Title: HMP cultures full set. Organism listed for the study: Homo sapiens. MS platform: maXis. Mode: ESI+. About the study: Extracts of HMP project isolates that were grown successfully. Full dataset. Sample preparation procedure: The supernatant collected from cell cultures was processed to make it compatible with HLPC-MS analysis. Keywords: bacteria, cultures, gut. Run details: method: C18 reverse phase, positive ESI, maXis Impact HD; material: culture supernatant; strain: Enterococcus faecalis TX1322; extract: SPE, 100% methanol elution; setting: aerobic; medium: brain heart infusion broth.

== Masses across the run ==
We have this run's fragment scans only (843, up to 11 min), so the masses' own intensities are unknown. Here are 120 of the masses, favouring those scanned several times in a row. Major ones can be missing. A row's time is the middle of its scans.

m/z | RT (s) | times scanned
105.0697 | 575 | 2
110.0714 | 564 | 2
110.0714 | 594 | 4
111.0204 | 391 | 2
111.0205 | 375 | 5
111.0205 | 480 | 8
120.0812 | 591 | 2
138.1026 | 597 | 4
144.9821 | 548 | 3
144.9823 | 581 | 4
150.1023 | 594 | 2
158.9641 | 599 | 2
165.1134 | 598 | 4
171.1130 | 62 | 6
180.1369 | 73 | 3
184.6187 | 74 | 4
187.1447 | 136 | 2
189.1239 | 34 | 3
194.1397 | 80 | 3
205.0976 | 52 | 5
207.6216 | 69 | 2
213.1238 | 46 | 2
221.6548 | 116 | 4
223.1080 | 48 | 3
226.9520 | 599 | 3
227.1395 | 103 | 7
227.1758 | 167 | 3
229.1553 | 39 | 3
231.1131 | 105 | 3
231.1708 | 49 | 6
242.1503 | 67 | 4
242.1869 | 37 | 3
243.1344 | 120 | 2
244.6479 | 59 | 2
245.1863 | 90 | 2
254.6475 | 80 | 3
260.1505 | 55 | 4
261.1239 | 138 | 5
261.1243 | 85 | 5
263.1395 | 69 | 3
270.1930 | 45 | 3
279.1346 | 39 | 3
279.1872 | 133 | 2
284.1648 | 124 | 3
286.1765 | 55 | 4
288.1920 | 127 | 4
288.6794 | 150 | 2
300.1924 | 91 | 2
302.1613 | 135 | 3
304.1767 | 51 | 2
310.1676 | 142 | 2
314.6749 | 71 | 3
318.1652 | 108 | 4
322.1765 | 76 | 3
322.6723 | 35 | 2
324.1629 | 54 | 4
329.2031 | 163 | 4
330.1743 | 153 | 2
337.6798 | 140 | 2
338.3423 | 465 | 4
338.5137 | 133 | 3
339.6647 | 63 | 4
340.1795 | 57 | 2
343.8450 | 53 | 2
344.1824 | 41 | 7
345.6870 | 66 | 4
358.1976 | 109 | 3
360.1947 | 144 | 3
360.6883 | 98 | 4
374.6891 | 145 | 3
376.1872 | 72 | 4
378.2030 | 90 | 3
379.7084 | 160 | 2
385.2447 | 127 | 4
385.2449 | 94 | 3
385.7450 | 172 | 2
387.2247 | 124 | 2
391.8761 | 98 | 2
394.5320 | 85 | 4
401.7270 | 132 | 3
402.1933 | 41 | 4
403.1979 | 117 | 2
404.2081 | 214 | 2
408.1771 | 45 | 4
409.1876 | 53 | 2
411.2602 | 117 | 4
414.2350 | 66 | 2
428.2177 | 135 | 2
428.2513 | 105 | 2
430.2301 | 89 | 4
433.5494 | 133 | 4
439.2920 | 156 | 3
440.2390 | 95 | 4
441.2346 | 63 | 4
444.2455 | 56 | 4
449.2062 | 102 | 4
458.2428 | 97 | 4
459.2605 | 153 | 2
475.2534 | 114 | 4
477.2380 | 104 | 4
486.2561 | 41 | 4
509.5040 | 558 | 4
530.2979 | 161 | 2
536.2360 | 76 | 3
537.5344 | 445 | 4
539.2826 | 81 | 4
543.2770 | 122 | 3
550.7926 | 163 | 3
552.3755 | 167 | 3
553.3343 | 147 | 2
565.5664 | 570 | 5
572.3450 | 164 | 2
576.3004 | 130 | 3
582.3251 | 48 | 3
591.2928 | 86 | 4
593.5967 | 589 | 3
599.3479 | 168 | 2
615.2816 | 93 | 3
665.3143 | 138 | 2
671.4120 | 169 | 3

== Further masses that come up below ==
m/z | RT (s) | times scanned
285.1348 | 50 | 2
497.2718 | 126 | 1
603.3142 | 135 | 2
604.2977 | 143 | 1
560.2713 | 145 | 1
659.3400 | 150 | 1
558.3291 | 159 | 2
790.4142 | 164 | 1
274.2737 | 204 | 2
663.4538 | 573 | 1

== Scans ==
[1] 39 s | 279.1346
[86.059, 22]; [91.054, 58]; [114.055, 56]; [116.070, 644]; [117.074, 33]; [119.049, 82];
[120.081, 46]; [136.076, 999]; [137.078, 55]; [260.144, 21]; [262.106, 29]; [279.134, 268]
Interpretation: Putatively tyrosyl-proline (C14H18N2O4, [M+H]+): NC(Cc1ccc(O)cc1)C(=O)N1CCCC1C(=O)O. (Carboxylic acids and derivatives).
Peak formulas, by exact mass: 91.054: C7H7+ benzyl/tropylium | 114.055: C5H8NO2+ (piece *N1CCCC1C(=O)O) | 116.070: C5H10NO2+ (piece *N1CCCC1C(=O)O) | 119.049: C8H7O+ (C6H12N2O3 lost) | 120.081: C8H10N+ phenylalanine immonium | 136.076: C8H10NO+ tyrosine immonium | 262.106: C14H16NO4+ (NH3 lost) | 279.134: C14H19N2O4+ precursor

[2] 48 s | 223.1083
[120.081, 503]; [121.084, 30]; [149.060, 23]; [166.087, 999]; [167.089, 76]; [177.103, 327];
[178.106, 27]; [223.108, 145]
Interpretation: Neutral formula C11H14N2O3 ([M+H]+); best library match Glycyl-L-phenylalanine, SMILES NCC(=O)NC(Cc1ccccc1)C(=O)O. A positional isomer or stereoisomer could give the same spectrum. Class: Organic acids and derivatives > Carboxylic acids and derivatives.
Peak formulas, by exact mass: 120.081: C8H10N+ phenylalanine immonium | 149.060: C9H9O2+ (piece *C(Cc1ccccc1)C(=O)O) | 166.087: C9H12NO2+ (piece *NC(Cc1ccccc1)C(=O)O) | 177.103: C10H13N2O+ (CH2O2 lost) | 223.108: C11H15N2O3+ precursor

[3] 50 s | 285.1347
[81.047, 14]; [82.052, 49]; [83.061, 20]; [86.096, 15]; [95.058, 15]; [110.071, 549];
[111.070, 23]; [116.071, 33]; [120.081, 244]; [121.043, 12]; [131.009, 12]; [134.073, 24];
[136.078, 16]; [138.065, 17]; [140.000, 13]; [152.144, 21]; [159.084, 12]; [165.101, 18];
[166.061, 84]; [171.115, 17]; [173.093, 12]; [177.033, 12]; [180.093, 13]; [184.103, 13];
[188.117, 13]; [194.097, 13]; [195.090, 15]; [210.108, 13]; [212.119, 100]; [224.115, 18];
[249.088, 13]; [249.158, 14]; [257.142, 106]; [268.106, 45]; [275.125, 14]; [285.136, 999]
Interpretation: [M+H]+ of C15H16N4O2; a weak lead is CYCLO(-HIS-PHE), O=C1NC(Cc2cnc[nH]2)C(=O)NC1Cc1ccccc1 or something close to it. Estimated probability 0.69. Likely class: Carboxylic acids and derivatives.
Peak formulas, by exact mass: 110.071: C5H8N3+ (C10H9NO2 lost) | 116.071: C5H10NO2+ (C10H7N3 lost) | 120.081: C8H10N+ (C7H7N3O2 lost) | 166.061: C7H8N3O2+ (C8H9N lost) | 268.106: C15H14N3O2+ (NH3 lost) | 285.136: C15H17N4O2+ precursor

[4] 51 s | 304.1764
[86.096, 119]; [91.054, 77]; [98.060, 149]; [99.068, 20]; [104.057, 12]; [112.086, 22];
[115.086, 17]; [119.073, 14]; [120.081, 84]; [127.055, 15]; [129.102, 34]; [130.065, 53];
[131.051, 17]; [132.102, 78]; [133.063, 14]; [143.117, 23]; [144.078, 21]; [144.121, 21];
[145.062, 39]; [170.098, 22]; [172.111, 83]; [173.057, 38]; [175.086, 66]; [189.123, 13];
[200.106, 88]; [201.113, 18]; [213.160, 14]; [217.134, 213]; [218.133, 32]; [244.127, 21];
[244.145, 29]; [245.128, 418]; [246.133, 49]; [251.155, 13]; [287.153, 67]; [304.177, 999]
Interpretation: Likely N=C(N)NCCCC1NC(=O)C(Cc2ccccc2)NC1=O or a close isomer (C15H21N5O2, [M+H]+). Estimated probability 0.72. Likely class: Carboxylic acids and derivatives.
Peak formulas, by exact mass: 86.096: C5H12N+ | 91.054: C7H7+ | 98.060: C5H8NO+ | 112.086: C5H10N3+ (C10H12N2O2 lost) | 115.086: C5H11N2O+ (C10H11N3O lost) | 120.081: C8H10N+ (C7H12N4O2 lost) | 129.102: C6H13N2O+ (C9H9N3O lost) | 130.065: C9H8N+ (C6H14N4O2 lost) | 132.102: C6H14NO2+ (C9H8N4 lost) | 143.117: C7H15N2O+ (C8H7N3O lost) | 172.111: C12H14N+ (C3H8N4O2 lost) | 175.086: C10H11N2O+ (C5H11N3O lost) | 200.106: C13H14NO+ (C2H8N4O lost) | 201.113: C11H13N4+ (C4H9NO2 lost) | 217.134: C13H17N2O+ (C2H5N3O lost) | 244.145: C14H18N3O+ (CH4N2O lost) | 245.128: C14H17N2O2+ (CH5N3 lost) | 304.177: C15H22N5O2+ precursor

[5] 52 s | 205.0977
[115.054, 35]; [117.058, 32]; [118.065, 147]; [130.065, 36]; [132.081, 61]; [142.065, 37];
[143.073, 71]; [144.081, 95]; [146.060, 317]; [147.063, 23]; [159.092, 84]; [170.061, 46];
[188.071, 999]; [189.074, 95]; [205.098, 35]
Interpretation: Tryptophan, C11H12N2O2, [M+H]+, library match (level 2). SMILES NC(Cc1c[nH]c2ccccc12)C(=O)O The spectrum does not separate it from O=C(O)CNCc1c[nH]c2ccccc12. (Organoheterocyclic compounds > Indoles and derivatives).
Peak formulas, by exact mass: 115.054: C9H7+ (C2H6N2O2 lost) | 118.065: C8H8N+ (C3H5NO2 lost) | 130.065: C9H8N+ (C2H5NO2 lost) | 132.081: C9H10N+ (C2H3NO2 lost) | 142.065: C10H8N+ (CH5NO2 lost) | 144.081: C10H10N+ (CH3NO2 lost) | 146.060: C9H8NO+ (C2H5NO lost) | 159.092: C10H11N2+ (CH2O2 lost) | 170.061: C11H8NO+ (H2O + NH3 lost) | 188.071: C11H10NO2+ (NH3 lost) | 205.098: C11H13N2O2+ precursor

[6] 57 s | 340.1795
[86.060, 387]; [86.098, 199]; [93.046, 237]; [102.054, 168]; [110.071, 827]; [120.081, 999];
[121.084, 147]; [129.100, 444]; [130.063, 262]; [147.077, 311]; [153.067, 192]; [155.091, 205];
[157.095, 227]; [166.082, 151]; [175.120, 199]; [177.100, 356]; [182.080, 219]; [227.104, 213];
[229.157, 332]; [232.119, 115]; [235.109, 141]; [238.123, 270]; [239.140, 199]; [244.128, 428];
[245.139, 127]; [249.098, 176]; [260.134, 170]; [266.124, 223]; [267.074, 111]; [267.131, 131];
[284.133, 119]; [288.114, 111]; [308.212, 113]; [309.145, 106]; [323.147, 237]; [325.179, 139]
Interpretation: [M+H]+ of C18H21N5O2; a weak lead is Alogliptin, Cn1c(=O)cc(N2CCCC(N)C2)n(Cc2ccccc2C#N)c1=O or something close to it. This scan alone may not settle the call. Estimated probability 0.70.
Peak formulas, by exact mass: 86.060: C4H8NO+ | 110.071: C5H8N3+ | 120.081: C8H10N+ | 155.091: C6H11N4O+ (C12H11NO lost) | 182.080: C7H10N4O2+• | 227.104: C13H13N3O+• | 232.119: C11H14N5O+ (C7H8O lost) | 235.109: C15H13N3+• | 238.123: C16H16NO+ (C2H6N4O lost) | 239.140: C15H17N3+• | 245.139: C13H17N4O+ (C5H5NO lost) | 323.147: C18H19N4O2+ (NH3 lost)
Candidates for C18H21N5O2 [M+H]+, with the chance of each: 36% Alogliptin, Cn1c(=O)cc(N2CCCC(N)C2)n(Cc2ccccc2C#N)c1=O | 64% something else

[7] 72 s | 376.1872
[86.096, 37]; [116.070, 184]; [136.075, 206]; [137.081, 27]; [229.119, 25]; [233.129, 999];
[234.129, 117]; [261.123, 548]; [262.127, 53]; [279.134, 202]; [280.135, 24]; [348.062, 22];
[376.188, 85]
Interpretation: Likely Pro-Tyr-Pro, O=C(NC(Cc1ccc(O)cc1)C(=O)N1CCCC1C(=O)O)C1CCCN1 or a close isomer (C19H25N3O5, [M+H]+). Estimated probability 0.74.
Peak formulas, by exact mass: 116.070: C5H10NO2+ | 136.075: C8H10NO+ | 233.129: C13H17N2O2+ (C6H9NO3 lost) | 261.123: C14H17N2O3+ (C5H9NO2 lost) | 279.134: C14H19N2O4+ (C5H7NO lost) | 376.188: C19H26N3O5+ precursor

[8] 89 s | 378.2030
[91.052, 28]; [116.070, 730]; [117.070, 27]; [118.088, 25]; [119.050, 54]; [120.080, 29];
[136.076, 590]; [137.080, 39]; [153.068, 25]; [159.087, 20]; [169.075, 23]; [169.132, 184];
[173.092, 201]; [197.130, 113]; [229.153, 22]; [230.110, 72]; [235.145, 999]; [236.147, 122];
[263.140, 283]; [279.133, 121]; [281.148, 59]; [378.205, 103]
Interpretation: [M+H]+ of C19H27N3O5; a weak lead is Tyr-Val-Pro, CC(C)C(NC(=O)C(N)Cc1ccc(O)cc1)C(=O)N1CCCC1C(=O)O or something close to it. Estimated probability 0.67. Likely class: Carboxylic acids and derivatives.
Peak formulas, by exact mass: 116.070: C5H10NO2+ | 119.050: C8H7O+ | 136.076: C8H10NO+ | 169.132: C9H17N2O+ | 173.092: C7H13N2O3+ | 235.145: C13H19N2O2+ (C6H9NO3 lost) | 263.140: C14H19N2O3+ (C5H9NO2 lost) | 279.133: C14H19N2O4+ (C5H9NO lost) | 281.148: C14H21N2O4+ (C5H7NO lost) | 378.205: C19H28N3O5+ precursor

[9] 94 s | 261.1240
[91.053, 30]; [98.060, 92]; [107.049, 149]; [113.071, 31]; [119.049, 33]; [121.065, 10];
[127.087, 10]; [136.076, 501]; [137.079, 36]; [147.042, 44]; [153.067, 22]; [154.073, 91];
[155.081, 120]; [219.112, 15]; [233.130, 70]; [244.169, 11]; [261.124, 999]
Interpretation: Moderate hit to cyclo(tyrosyl-prolyl), C1CCN2C(=O)C(Cc3ccc(O)cc3)N=C(O)C12; C14H16N2O3 as [M+H]+. The formula is firmer than the structure.
Peak formulas, by exact mass: 91.053: C7H7+ (C7H10N2O3 lost) | 98.060: C5H8NO+ (C9H9NO2 lost) | 107.049: C7H7O+ (C7H10N2O2 lost) | 113.071: C5H9N2O+ (C9H8O2 lost) | 119.049: C8H7O+ (C6H10N2O2 lost) | 127.087: C6H11N2O+ (C8H6O2 lost) | 136.076: C8H10NO+ (C6H7NO2 lost) | 154.073: C7H10N2O2+• | 155.081: C7H11N2O2+ (C7H6O lost) | 261.124: C14H17N2O3+ precursor

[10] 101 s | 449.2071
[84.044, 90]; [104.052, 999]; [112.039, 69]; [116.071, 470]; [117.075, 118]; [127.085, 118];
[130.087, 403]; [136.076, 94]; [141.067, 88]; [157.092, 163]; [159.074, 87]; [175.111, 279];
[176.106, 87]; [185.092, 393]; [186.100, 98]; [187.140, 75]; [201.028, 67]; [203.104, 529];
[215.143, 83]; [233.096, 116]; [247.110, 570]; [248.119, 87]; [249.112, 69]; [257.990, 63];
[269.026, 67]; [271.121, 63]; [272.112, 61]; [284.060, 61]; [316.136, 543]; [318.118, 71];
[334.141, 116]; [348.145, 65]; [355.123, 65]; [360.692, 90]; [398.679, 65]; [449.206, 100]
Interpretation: Likely CSCCC(NC(=O)C(NC(=O)C(N)C(C)O)C(C)O)C(=O)N1CCCC1C(=O)O or a close isomer (C18H32N4O7S, [M+H]+). Estimated probability 0.75. Likely class: Carboxylic acids and derivatives.
Peak formulas, by exact mass: 84.044: C4H6NO+ | 104.052: C4H10NS+ | 112.039: C5H6NO2+ | 116.071: C5H10NO2+ | 130.087: C6H12NO2+ | 136.076: C8H10NO+ | 141.067: C6H9N2O2+ | 175.111: C12H15O+ | 176.106: C11H14NO+ | 185.092: C8H13N2O3+ | 203.104: C11H13N3O+• | 215.143: C15H19O+ | 247.110: C10H19N2O3S+ | 272.112: C12H18NO6+ (C6H15N3OS lost) | 348.145: C15H26NO6S+ (C3H7N3O lost) | 449.206: C18H33N4O7S+ precursor

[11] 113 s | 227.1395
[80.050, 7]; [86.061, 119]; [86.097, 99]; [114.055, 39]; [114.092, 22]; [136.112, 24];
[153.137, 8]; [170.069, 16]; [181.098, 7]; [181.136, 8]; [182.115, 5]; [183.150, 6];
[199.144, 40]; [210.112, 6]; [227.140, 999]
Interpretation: Neutral formula C11H18N2O3 ([M+H]+); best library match cyclo(L-Leu-L-4-Hyp), SMILES CC(C)CC1NC(=O)C2CC(O)CN2C1=O. No standard was run, so an isomer is possible. Class: Carboxylic acids and derivatives.
Peak formulas, by exact mass: 86.061: C4H8NO+ (C7H11NO2 lost) | 86.097: C5H12N+ (C6H7NO3 lost) | 114.055: C5H8NO2+ (C6H11NO lost) | 114.092: C6H12NO+ (C5H7NO2 lost) | 136.112: C9H14N+ (C2H5NO3 lost) | 153.137: C9H17N2+ (C2H2O3 lost) | 199.144: C10H19N2O2+ (CO lost) | 227.140: C11H19N2O3+ precursor

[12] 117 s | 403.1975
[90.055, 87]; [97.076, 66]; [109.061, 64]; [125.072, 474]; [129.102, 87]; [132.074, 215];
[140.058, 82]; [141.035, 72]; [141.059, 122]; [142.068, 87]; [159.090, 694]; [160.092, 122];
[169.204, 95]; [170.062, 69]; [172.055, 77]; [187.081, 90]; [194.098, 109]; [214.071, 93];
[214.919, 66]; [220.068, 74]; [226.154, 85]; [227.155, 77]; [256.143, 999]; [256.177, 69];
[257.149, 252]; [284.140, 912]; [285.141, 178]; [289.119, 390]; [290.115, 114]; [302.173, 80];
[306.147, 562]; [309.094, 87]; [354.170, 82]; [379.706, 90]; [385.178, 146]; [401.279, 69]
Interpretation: [M+H]+ of C20H26N4O5; a weak lead is CC(O)C(NC(=O)C(Cc1c[nH]c2ccccc12)NC(=O)C1CCCN1)C(=O)O or something close to it. Estimated probability 0.61. Likely class: Carboxylic acids and derivatives.
Peak formulas, by exact mass: 90.055: C3H8NO2+ | 97.076: C5H9N2+ | 109.061: C2H9N2O3+ | 125.072: C6H9N2O+ | 129.102: C6H13N2O+ | 159.090: C10H11N2+ | 187.081: C6H11N4O3+ | 214.071: C9H12NO5+ (C11H15N3 lost) | 226.154: C11H20N3O2+ (C9H7NO3 lost) | 227.155: C15H19N2+ (C5H8N2O5 lost) | 256.143: C15H18N3O+ (C5H9NO4 lost) | 289.119: C15H17N2O4+ (C5H10N2O lost) | 302.173: C18H24NO3+ (C2H3N3O2 lost)

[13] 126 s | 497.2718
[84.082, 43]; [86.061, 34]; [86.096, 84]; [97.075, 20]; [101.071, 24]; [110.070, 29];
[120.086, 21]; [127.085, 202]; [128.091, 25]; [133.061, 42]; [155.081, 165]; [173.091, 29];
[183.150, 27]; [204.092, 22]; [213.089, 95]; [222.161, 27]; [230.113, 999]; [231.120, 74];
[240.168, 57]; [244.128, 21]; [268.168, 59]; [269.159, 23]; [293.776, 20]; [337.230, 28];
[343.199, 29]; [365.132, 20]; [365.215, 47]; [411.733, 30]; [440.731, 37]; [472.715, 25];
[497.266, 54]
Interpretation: [M+H]+ of C22H36N6O7; a weak lead is CCC(C)C(NC(=O)C1CCCN1C(=O)CN)C(=O)N1CCCC1C(=O)NC(CC(N)=O)C(=O)O or something close to it. Estimated probability 0.52. Likely class: Polypeptides.
Peak formulas, by exact mass: 86.096: C5H12N+ | 133.061: C4H9N2O3+ | 155.081: C7H11N2O2+ | 230.113: C9H16N3O4+ | 231.120: C7H15N6O3+ | 268.168: C18H22NO+ | 497.266: C22H37N6O7+ precursor

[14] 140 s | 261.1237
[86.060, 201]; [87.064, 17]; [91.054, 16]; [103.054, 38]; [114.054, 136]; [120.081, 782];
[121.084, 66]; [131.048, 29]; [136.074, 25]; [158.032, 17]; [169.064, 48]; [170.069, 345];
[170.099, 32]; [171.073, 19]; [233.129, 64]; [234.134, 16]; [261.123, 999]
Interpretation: Formula C14H16N2O3, ion [M+H]+. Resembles cyclo(Phe-4-Hyp) (OC1CC2C(=O)NC(Cc3ccccc3)C(=O)N2C1) but not peak for peak; possibly an isomer.
Peak formulas, by exact mass: 103.054: C8H7+ (C6H10N2O3 lost) | 114.054: C5H8NO2+ (C9H9NO lost) | 120.081: C8H10N+ (C6H7NO3 lost) | 131.048: C9H7O+ (C5H10N2O2 lost) | 170.069: C7H10N2O3+• | 233.129: C13H17N2O2+ (CO lost) | 261.123: C14H17N2O3+ precursor

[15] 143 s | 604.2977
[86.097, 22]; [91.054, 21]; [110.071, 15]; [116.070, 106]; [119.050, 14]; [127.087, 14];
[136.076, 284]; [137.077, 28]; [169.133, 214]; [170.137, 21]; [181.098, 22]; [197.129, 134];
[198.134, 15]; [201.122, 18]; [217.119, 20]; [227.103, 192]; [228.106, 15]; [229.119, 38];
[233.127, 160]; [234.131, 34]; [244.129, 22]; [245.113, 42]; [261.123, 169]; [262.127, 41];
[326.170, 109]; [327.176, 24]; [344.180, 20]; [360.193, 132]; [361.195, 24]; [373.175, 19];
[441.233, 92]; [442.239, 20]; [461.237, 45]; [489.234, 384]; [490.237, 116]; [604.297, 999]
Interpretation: Likely beta-casochemotide-1, CC(C)C(NC(=O)C1CCCN1C(=O)C(N)Cc1ccc(O)cc1)C(=O)NC(CCC(=O)O)C(=O)N1CCCC1C(=O)O or a close isomer (C29H41N5O9, [M+H]+). Estimated probability 0.77. Likely class: Polypeptides.
Peak formulas, by exact mass: 86.097: C5H12N+ | 91.054: C7H7+ | 116.070: C5H10NO2+ | 136.076: C8H10NO+ | 169.133: C9H17N2O+ | 181.098: C9H13N2O2+ | 197.129: C10H17N2O2+ | 217.119: C9H17N2O4+ | 227.103: C10H15N2O4+ | 229.119: C10H17N2O4+ | 233.127: C13H17N2O2+ | 244.129: C10H18N3O4+ | 245.113: C10H17N2O5+ | 261.123: C14H17N2O3+ | 326.170: C15H24N3O5+ | 327.176: C12H27N2O8+ | 344.180: C15H26N3O6+ | 373.175: C20H25N2O5+ | 441.233: C20H33N4O7+ (C9H9NO2 lost) | 461.237: C23H33N4O6+ (C6H9NO3 lost) | 489.234: C24H33N4O7+ (C5H9NO2 lost) | 604.297: C29H42N5O9+ precursor

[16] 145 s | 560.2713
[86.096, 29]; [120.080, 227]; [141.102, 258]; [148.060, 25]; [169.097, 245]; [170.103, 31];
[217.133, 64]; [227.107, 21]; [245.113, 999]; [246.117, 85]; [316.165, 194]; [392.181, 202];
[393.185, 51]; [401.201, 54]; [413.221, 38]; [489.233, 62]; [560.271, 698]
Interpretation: Likely CC(N)C(=O)N1CCCC1C(=O)NC(Cc1ccccc1)C(=O)N1CCCC1C(=O)NC(CCC(=O)O)C(=O)O or a close isomer (C27H37N5O8, [M+H]+). Estimated probability 0.77.
Peak formulas, by exact mass: 120.080: C8H10N+ | 141.102: C7H13N2O+ | 169.097: C8H13N2O2+ | 217.133: C13H17N2O+ | 245.113: C10H17N2O5+ | 316.165: C17H22N3O3+ | 401.201: C17H29N4O7+ (C10H9NO lost) | 489.233: C24H33N4O7+ (C3H5NO lost) | 560.271: C27H38N5O8+ precursor

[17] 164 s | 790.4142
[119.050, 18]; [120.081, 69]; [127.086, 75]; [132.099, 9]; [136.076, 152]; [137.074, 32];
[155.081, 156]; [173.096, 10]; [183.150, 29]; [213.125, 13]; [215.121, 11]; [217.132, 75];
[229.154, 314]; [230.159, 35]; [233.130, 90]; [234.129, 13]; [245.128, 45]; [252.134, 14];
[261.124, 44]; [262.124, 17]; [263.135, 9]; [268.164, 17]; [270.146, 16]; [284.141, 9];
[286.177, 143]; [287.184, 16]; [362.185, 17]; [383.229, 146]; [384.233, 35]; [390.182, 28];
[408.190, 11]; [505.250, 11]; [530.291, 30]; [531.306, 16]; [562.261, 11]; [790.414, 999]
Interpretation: Likely CCC(C)C(NC(=O)C1CCCN1C(=O)CNC(=O)C1CCCN1C(=O)C(Cc1ccccc1)NC(=O)C1CCCN1C(=O)C(N)Cc1ccc(O)cc1)C(=O)O or a close isomer (C41H55N7O9, [M+H]+). Estimated probability 0.72.
Peak formulas, by exact mass: 120.081: C8H10N+ | 127.086: C6H11N2O+ | 136.076: C8H10NO+ | 155.081: C7H11N2O2+ | 183.150: C10H19N2O+ | 217.132: C13H17N2O+ | 229.154: C11H21N2O3+ | 233.130: C18H17+ | 245.128: C14H17N2O2+ | 252.134: C12H18N3O3+ | 261.124: C14H17N2O3+ | 262.124: C7H16N7O4+ | 268.164: C13H22N3O3+ | 790.414: C41H56N7O9+ precursor

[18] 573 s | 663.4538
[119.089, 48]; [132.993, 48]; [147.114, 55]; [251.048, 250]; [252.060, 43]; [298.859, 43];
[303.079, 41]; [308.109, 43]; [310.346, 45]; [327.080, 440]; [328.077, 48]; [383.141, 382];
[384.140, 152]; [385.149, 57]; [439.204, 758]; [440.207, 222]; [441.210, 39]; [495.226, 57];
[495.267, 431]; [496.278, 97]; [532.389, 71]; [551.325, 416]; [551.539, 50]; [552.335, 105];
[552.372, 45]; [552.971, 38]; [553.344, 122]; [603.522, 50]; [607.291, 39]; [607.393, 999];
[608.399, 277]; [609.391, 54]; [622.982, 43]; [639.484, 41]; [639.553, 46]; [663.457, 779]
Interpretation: Level 3: C42H63O4P | [M+H]+ | Tris(2,4-di-tert-butylphenyl)phosphate or isomer | CC(C)(C)c1ccc(OP(=O)(Oc2ccc(C(C)(C)C)cc2C(C)(C)C)Oc2ccc(C(C)(C)C)cc2C(C)(C)C)c(C(C)(C)C)c1.
Peak formulas, by exact mass: 383.141: C22H24O4P+ | 439.204: C26H32O4P+ | 495.267: C30H40O4P+ (C12H24 lost) | 551.325: C34H48O4P+ (C8H16 lost) | 552.335: C34H49O4P+• | 607.393: C38H56O4P+ (C4H8 lost) | 663.457: C42H64O4P+ precursor

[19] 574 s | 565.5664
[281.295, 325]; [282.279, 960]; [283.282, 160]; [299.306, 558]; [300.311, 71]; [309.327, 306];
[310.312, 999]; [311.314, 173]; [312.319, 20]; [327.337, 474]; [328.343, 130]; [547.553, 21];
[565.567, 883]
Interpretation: Likely N-[2-(hexadecanoylamino)ethyl]octadecanamide, CCCCCCCCCCCCCCCCCC(=O)NCCNC(=O)CCCCCCCCCCCCCCC or a close isomer (C36H72N2O2, [M+H]+). Estimated probability 0.73.
Peak formulas, by exact mass: 281.295: C18H37N2+ | 282.279: C18H36NO+ | 299.306: C18H39N2O+ | 309.327: C20H41N2+ | 310.312: C20H40NO+ | 327.337: C20H43N2O+ | 565.567: C36H73N2O2+ precursor

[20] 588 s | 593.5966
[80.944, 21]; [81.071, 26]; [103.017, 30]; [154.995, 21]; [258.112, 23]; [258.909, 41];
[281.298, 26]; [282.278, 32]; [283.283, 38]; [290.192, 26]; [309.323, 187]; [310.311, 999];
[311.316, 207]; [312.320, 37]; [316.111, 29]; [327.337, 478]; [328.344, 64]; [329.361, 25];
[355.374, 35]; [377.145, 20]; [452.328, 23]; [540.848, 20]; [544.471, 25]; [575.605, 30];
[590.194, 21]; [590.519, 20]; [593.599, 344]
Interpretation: Likely CCCCCCCCCCCCCCCCCC(=O)NCCNC(=O)CCCCCCCCCCCCCCCCC or a close isomer (C38H76N2O2, [M+H]+). Estimated probability 0.73.
Peak formulas, by exact mass: 309.323: C20H41N2+ | 310.311: C20H40NO+ | 327.337: C20H43N2O+ | 593.599: C38H77N2O2+ precursor

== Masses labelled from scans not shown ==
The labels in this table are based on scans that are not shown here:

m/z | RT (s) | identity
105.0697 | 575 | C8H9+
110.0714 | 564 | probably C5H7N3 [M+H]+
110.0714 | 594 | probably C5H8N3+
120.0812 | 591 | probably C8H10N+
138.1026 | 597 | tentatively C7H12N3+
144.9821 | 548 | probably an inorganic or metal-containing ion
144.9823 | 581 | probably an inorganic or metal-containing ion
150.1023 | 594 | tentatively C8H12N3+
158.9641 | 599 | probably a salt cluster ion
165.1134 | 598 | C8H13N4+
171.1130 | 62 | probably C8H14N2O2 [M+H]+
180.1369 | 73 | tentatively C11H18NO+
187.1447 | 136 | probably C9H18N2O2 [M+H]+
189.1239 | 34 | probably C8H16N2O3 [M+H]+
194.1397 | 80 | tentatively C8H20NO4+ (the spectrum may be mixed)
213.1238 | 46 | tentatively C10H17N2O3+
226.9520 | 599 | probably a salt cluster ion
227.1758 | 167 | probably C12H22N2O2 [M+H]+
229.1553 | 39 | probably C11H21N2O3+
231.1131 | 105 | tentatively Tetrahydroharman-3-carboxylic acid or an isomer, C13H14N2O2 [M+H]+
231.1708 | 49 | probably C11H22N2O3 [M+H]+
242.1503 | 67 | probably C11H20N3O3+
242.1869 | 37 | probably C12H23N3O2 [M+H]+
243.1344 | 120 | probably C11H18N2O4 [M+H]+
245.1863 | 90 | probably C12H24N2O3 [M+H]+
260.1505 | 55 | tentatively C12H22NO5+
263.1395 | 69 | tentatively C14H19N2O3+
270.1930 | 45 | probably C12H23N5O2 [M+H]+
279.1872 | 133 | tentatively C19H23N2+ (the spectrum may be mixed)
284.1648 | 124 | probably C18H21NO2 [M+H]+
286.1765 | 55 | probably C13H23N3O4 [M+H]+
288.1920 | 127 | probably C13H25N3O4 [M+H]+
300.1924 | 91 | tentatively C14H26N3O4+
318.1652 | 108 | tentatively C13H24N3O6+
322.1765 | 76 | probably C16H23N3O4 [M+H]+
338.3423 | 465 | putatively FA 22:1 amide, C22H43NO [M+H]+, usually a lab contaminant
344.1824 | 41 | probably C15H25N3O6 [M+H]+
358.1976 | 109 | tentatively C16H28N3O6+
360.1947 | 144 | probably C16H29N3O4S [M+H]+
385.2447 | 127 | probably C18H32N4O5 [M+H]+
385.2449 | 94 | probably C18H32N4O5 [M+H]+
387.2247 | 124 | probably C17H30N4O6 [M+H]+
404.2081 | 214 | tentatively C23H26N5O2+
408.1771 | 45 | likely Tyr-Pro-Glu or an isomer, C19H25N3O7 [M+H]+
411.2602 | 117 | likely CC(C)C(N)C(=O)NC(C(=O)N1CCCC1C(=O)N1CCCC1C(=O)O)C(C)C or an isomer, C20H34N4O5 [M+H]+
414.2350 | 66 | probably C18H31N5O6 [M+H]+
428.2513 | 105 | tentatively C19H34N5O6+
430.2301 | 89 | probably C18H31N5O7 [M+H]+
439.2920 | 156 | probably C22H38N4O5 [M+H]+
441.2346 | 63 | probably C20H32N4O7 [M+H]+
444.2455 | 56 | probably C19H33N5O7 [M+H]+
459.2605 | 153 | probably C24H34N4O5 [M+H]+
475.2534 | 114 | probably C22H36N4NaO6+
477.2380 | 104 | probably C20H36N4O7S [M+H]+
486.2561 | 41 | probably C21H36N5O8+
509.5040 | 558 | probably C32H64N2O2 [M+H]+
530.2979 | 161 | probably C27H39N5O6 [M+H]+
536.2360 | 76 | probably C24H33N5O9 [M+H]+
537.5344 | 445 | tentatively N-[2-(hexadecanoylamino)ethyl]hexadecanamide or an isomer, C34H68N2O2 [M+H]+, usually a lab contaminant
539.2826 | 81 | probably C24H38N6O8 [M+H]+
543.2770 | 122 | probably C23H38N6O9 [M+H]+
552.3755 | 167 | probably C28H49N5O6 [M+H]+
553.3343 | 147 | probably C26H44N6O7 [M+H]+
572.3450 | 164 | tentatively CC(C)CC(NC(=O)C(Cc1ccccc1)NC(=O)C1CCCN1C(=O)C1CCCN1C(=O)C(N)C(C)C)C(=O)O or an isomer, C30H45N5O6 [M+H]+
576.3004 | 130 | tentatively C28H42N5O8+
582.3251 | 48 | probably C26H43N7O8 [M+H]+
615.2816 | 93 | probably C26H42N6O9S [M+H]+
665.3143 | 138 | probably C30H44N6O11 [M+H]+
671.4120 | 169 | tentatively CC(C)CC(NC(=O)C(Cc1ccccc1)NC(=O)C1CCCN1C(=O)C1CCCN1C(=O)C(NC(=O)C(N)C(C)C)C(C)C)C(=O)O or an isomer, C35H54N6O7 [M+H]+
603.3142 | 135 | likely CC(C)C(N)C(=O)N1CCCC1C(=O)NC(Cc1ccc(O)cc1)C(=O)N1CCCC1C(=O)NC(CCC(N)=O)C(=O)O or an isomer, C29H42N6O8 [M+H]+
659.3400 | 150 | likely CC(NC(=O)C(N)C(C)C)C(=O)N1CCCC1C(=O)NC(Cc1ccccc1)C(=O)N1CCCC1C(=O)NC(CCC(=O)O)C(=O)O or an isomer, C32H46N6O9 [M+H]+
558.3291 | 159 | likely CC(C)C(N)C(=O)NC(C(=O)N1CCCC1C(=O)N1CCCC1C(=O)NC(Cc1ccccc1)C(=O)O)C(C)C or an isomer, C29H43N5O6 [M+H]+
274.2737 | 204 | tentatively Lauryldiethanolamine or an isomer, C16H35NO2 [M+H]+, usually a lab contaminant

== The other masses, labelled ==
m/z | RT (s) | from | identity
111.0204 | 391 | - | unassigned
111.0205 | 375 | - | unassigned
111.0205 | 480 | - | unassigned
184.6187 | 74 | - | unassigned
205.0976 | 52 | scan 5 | putatively Tryptophan or an isomer, C11H12N2O2 [M+H]+
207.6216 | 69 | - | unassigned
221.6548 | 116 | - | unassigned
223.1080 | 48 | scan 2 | putatively Glycyl-L-phenylalanine, C11H14N2O3 [M+H]+
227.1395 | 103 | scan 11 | putatively cyclo(L-Leu-L-4-Hyp) or an isomer, C11H18N2O3 [M+H]+
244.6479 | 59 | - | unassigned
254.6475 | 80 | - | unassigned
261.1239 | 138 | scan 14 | tentatively cyclo(Phe-4-Hyp) or an isomer, C14H16N2O3 [M+H]+
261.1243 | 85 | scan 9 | tentatively cyclo(tyrosyl-prolyl) or an isomer, C14H16N2O3 [M+H]+
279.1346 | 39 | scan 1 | putatively tyrosyl-proline, C14H18N2O4 [M+H]+
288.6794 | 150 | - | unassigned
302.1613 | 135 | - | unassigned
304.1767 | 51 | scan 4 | likely N=C(N)NCCCC1NC(=O)C(Cc2ccccc2)NC1=O or an isomer, C15H21N5O2 [M+H]+
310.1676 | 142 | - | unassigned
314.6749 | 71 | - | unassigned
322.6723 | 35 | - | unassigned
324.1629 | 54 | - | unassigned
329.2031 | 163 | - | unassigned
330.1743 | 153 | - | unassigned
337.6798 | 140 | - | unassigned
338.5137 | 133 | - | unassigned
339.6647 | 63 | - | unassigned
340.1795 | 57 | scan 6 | tentatively Alogliptin or an isomer, C18H21N5O2 [M+H]+
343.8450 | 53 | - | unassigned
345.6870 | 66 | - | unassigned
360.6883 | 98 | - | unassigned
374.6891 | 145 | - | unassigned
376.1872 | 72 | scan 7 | likely Pro-Tyr-Pro or an isomer, C19H25N3O5 [M+H]+
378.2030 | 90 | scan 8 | tentatively Tyr-Val-Pro or an isomer, C19H27N3O5 [M+H]+
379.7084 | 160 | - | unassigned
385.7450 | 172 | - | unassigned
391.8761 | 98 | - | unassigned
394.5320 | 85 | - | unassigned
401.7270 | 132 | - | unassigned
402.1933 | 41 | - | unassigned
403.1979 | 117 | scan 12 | tentatively CC(O)C(NC(=O)C(Cc1c[nH]c2ccccc12)NC(=O)C1CCCN1)C(=O)O or an isomer, C20H26N4O5 [M+H]+
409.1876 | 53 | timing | probably [2M+H]+ of the molecule that gives 205.0976 (putatively Tryptophan or an isomer)
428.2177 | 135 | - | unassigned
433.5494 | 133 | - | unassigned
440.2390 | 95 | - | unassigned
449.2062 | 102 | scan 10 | likely CSCCC(NC(=O)C(NC(=O)C(N)C(C)O)C(C)O)C(=O)N1CCCC1C(=O)O or an isomer, C18H32N4O7S [M+H]+
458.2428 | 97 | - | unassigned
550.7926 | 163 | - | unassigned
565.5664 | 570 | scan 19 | likely N-[2-(hexadecanoylamino)ethyl]octadecanamide or an isomer, C36H72N2O2 [M+H]+, usually a lab contaminant
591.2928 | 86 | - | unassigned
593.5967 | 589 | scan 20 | likely CCCCCCCCCCCCCCCCCC(=O)NCCNC(=O)CCCCCCCCCCCCCCCCC or an isomer, C38H76N2O2 [M+H]+, usually a lab contaminant
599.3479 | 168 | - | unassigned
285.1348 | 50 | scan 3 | tentatively CYCLO(-HIS-PHE) or an isomer, C15H16N4O2 [M+H]+
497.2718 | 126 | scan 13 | tentatively CCC(C)C(NC(=O)C1CCCN1C(=O)CN)C(=O)N1CCCC1C(=O)NC(CC(N)=O)C(=O)O or an isomer, C22H36N6O7 [M+H]+
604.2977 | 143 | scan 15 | likely beta-casochemotide-1 or an isomer, C29H41N5O9 [M+H]+
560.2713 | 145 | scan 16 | likely CC(N)C(=O)N1CCCC1C(=O)NC(Cc1ccccc1)C(=O)N1CCCC1C(=O)NC(CCC(=O)O)C(=O)O or an isomer, C27H37N5O8 [M+H]+
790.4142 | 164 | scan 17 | likely CCC(C)C(NC(=O)C1CCCN1C(=O)CNC(=O)C1CCCN1C(=O)C(Cc1ccccc1)NC(=O)C1CCCN1C(=O)C(N)Cc1ccc(O)cc1)C(=O)O or an isomer, C41H55N7O9 [M+H]+
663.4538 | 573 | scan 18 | tentatively Tris(2,4-di-tert-butylphenyl)phosphate or an isomer, C42H63O4P [M+H]+, usually a lab contaminant

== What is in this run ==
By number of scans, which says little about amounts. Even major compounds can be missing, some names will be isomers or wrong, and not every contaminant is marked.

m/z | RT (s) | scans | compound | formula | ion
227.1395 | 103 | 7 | putatively cyclo(L-Leu-L-4-Hyp) or an isomer | C11H18N2O3 | [M+H]+
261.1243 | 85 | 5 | tentatively cyclo(tyrosyl-prolyl) or an isomer | C14H16N2O3 | [M+H]+
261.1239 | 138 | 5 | tentatively cyclo(Phe-4-Hyp) or an isomer | C14H16N2O3 | [M+H]+
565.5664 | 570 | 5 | likely N-[2-(hexadecanoylamino)ethyl]octadecanamide or an isomer, usually a lab contaminant | C36H72N2O2 | [M+H]+
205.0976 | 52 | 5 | putatively Tryptophan or an isomer | C11H12N2O2 | [M+H]+
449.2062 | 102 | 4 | likely CSCCC(NC(=O)C(NC(=O)C(N)C(C)O)C(C)O)C(=O)N1CCCC1C(=O)O or an isomer | C18H32N4O7S | [M+H]+
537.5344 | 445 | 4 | tentatively N-[2-(hexadecanoylamino)ethyl]hexadecanamide or an isomer, usually a lab contaminant | C34H68N2O2 | [M+H]+
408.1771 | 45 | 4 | likely Tyr-Pro-Glu or an isomer | C19H25N3O7 | [M+H]+
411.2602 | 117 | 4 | likely CC(C)C(N)C(=O)NC(C(=O)N1CCCC1C(=O)N1CCCC1C(=O)O)C(C)C or an isomer | C20H34N4O5 | [M+H]+
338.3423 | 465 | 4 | putatively FA 22:1 amide, usually a lab contaminant | C22H43NO | [M+H]+
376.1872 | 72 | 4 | likely Pro-Tyr-Pro or an isomer | C19H25N3O5 | [M+H]+
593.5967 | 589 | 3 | likely CCCCCCCCCCCCCCCCCC(=O)NCCNC(=O)CCCCCCCCCCCCCCCCC or an isomer, usually a lab contaminant | C38H76N2O2 | [M+H]+
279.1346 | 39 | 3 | putatively tyrosyl-proline | C14H18N2O4 | [M+H]+
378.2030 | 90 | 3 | tentatively Tyr-Val-Pro or an isomer | C19H27N3O5 | [M+H]+
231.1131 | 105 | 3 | tentatively Tetrahydroharman-3-carboxylic acid or an isomer | C13H14N2O2 | [M+H]+
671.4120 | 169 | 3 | tentatively CC(C)CC(NC(=O)C(Cc1ccccc1)NC(=O)C1CCCN1C(=O)C1CCCN1C(=O)C(NC(=O)C(N)C(C)C)C(C)C)C(=O)O or an isomer | C35H54N6O7 | [M+H]+
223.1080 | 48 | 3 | putatively Glycyl-L-phenylalanine | C11H14N2O3 | [M+H]+
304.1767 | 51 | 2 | likely N=C(N)NCCCC1NC(=O)C(Cc2ccccc2)NC1=O or an isomer | C15H21N5O2 | [M+H]+
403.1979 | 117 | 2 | tentatively CC(O)C(NC(=O)C(Cc1c[nH]c2ccccc12)NC(=O)C1CCCN1)C(=O)O or an isomer | C20H26N4O5 | [M+H]+
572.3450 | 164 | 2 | tentatively CC(C)CC(NC(=O)C(Cc1ccccc1)NC(=O)C1CCCN1C(=O)C1CCCN1C(=O)C(N)C(C)C)C(=O)O or an isomer | C30H45N5O6 | [M+H]+
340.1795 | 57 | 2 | tentatively Alogliptin or an isomer | C18H21N5O2 | [M+H]+
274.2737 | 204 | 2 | tentatively Lauryldiethanolamine or an isomer, usually a lab contaminant | C16H35NO2 | [M+H]+
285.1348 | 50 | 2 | tentatively CYCLO(-HIS-PHE) or an isomer | C15H16N4O2 | [M+H]+
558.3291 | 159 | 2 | likely CC(C)C(N)C(=O)NC(C(=O)N1CCCC1C(=O)N1CCCC1C(=O)NC(Cc1ccccc1)C(=O)O)C(C)C or an isomer | C29H43N5O6 | [M+H]+
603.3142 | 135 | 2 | likely CC(C)C(N)C(=O)N1CCCC1C(=O)NC(Cc1ccc(O)cc1)C(=O)N1CCCC1C(=O)NC(CCC(N)=O)C(=O)O or an isomer | C29H42N6O8 | [M+H]+
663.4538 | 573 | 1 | tentatively Tris(2,4-di-tert-butylphenyl)phosphate or an isomer, usually a lab contaminant | C42H63O4P | [M+H]+
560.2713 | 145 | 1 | likely CC(N)C(=O)N1CCCC1C(=O)NC(Cc1ccccc1)C(=O)N1CCCC1C(=O)NC(CCC(=O)O)C(=O)O or an isomer | C27H37N5O8 | [M+H]+
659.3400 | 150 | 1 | likely CC(NC(=O)C(N)C(C)C)C(=O)N1CCCC1C(=O)NC(Cc1ccccc1)C(=O)N1CCCC1C(=O)NC(CCC(=O)O)C(=O)O or an isomer | C32H46N6O9 | [M+H]+
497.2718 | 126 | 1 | tentatively CCC(C)C(NC(=O)C1CCCN1C(=O)CN)C(=O)N1CCCC1C(=O)NC(CC(N)=O)C(=O)O or an isomer | C22H36N6O7 | [M+H]+
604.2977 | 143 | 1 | likely beta-casochemotide-1 or an isomer | C29H41N5O9 | [M+H]+
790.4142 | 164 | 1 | likely CCC(C)C(NC(=O)C1CCCN1C(=O)CNC(=O)C1CCCN1C(=O)C(Cc1ccccc1)NC(=O)C1CCCN1C(=O)C(N)Cc1ccc(O)cc1)C(=O)O or an isomer | C41H55N7O9 | [M+H]+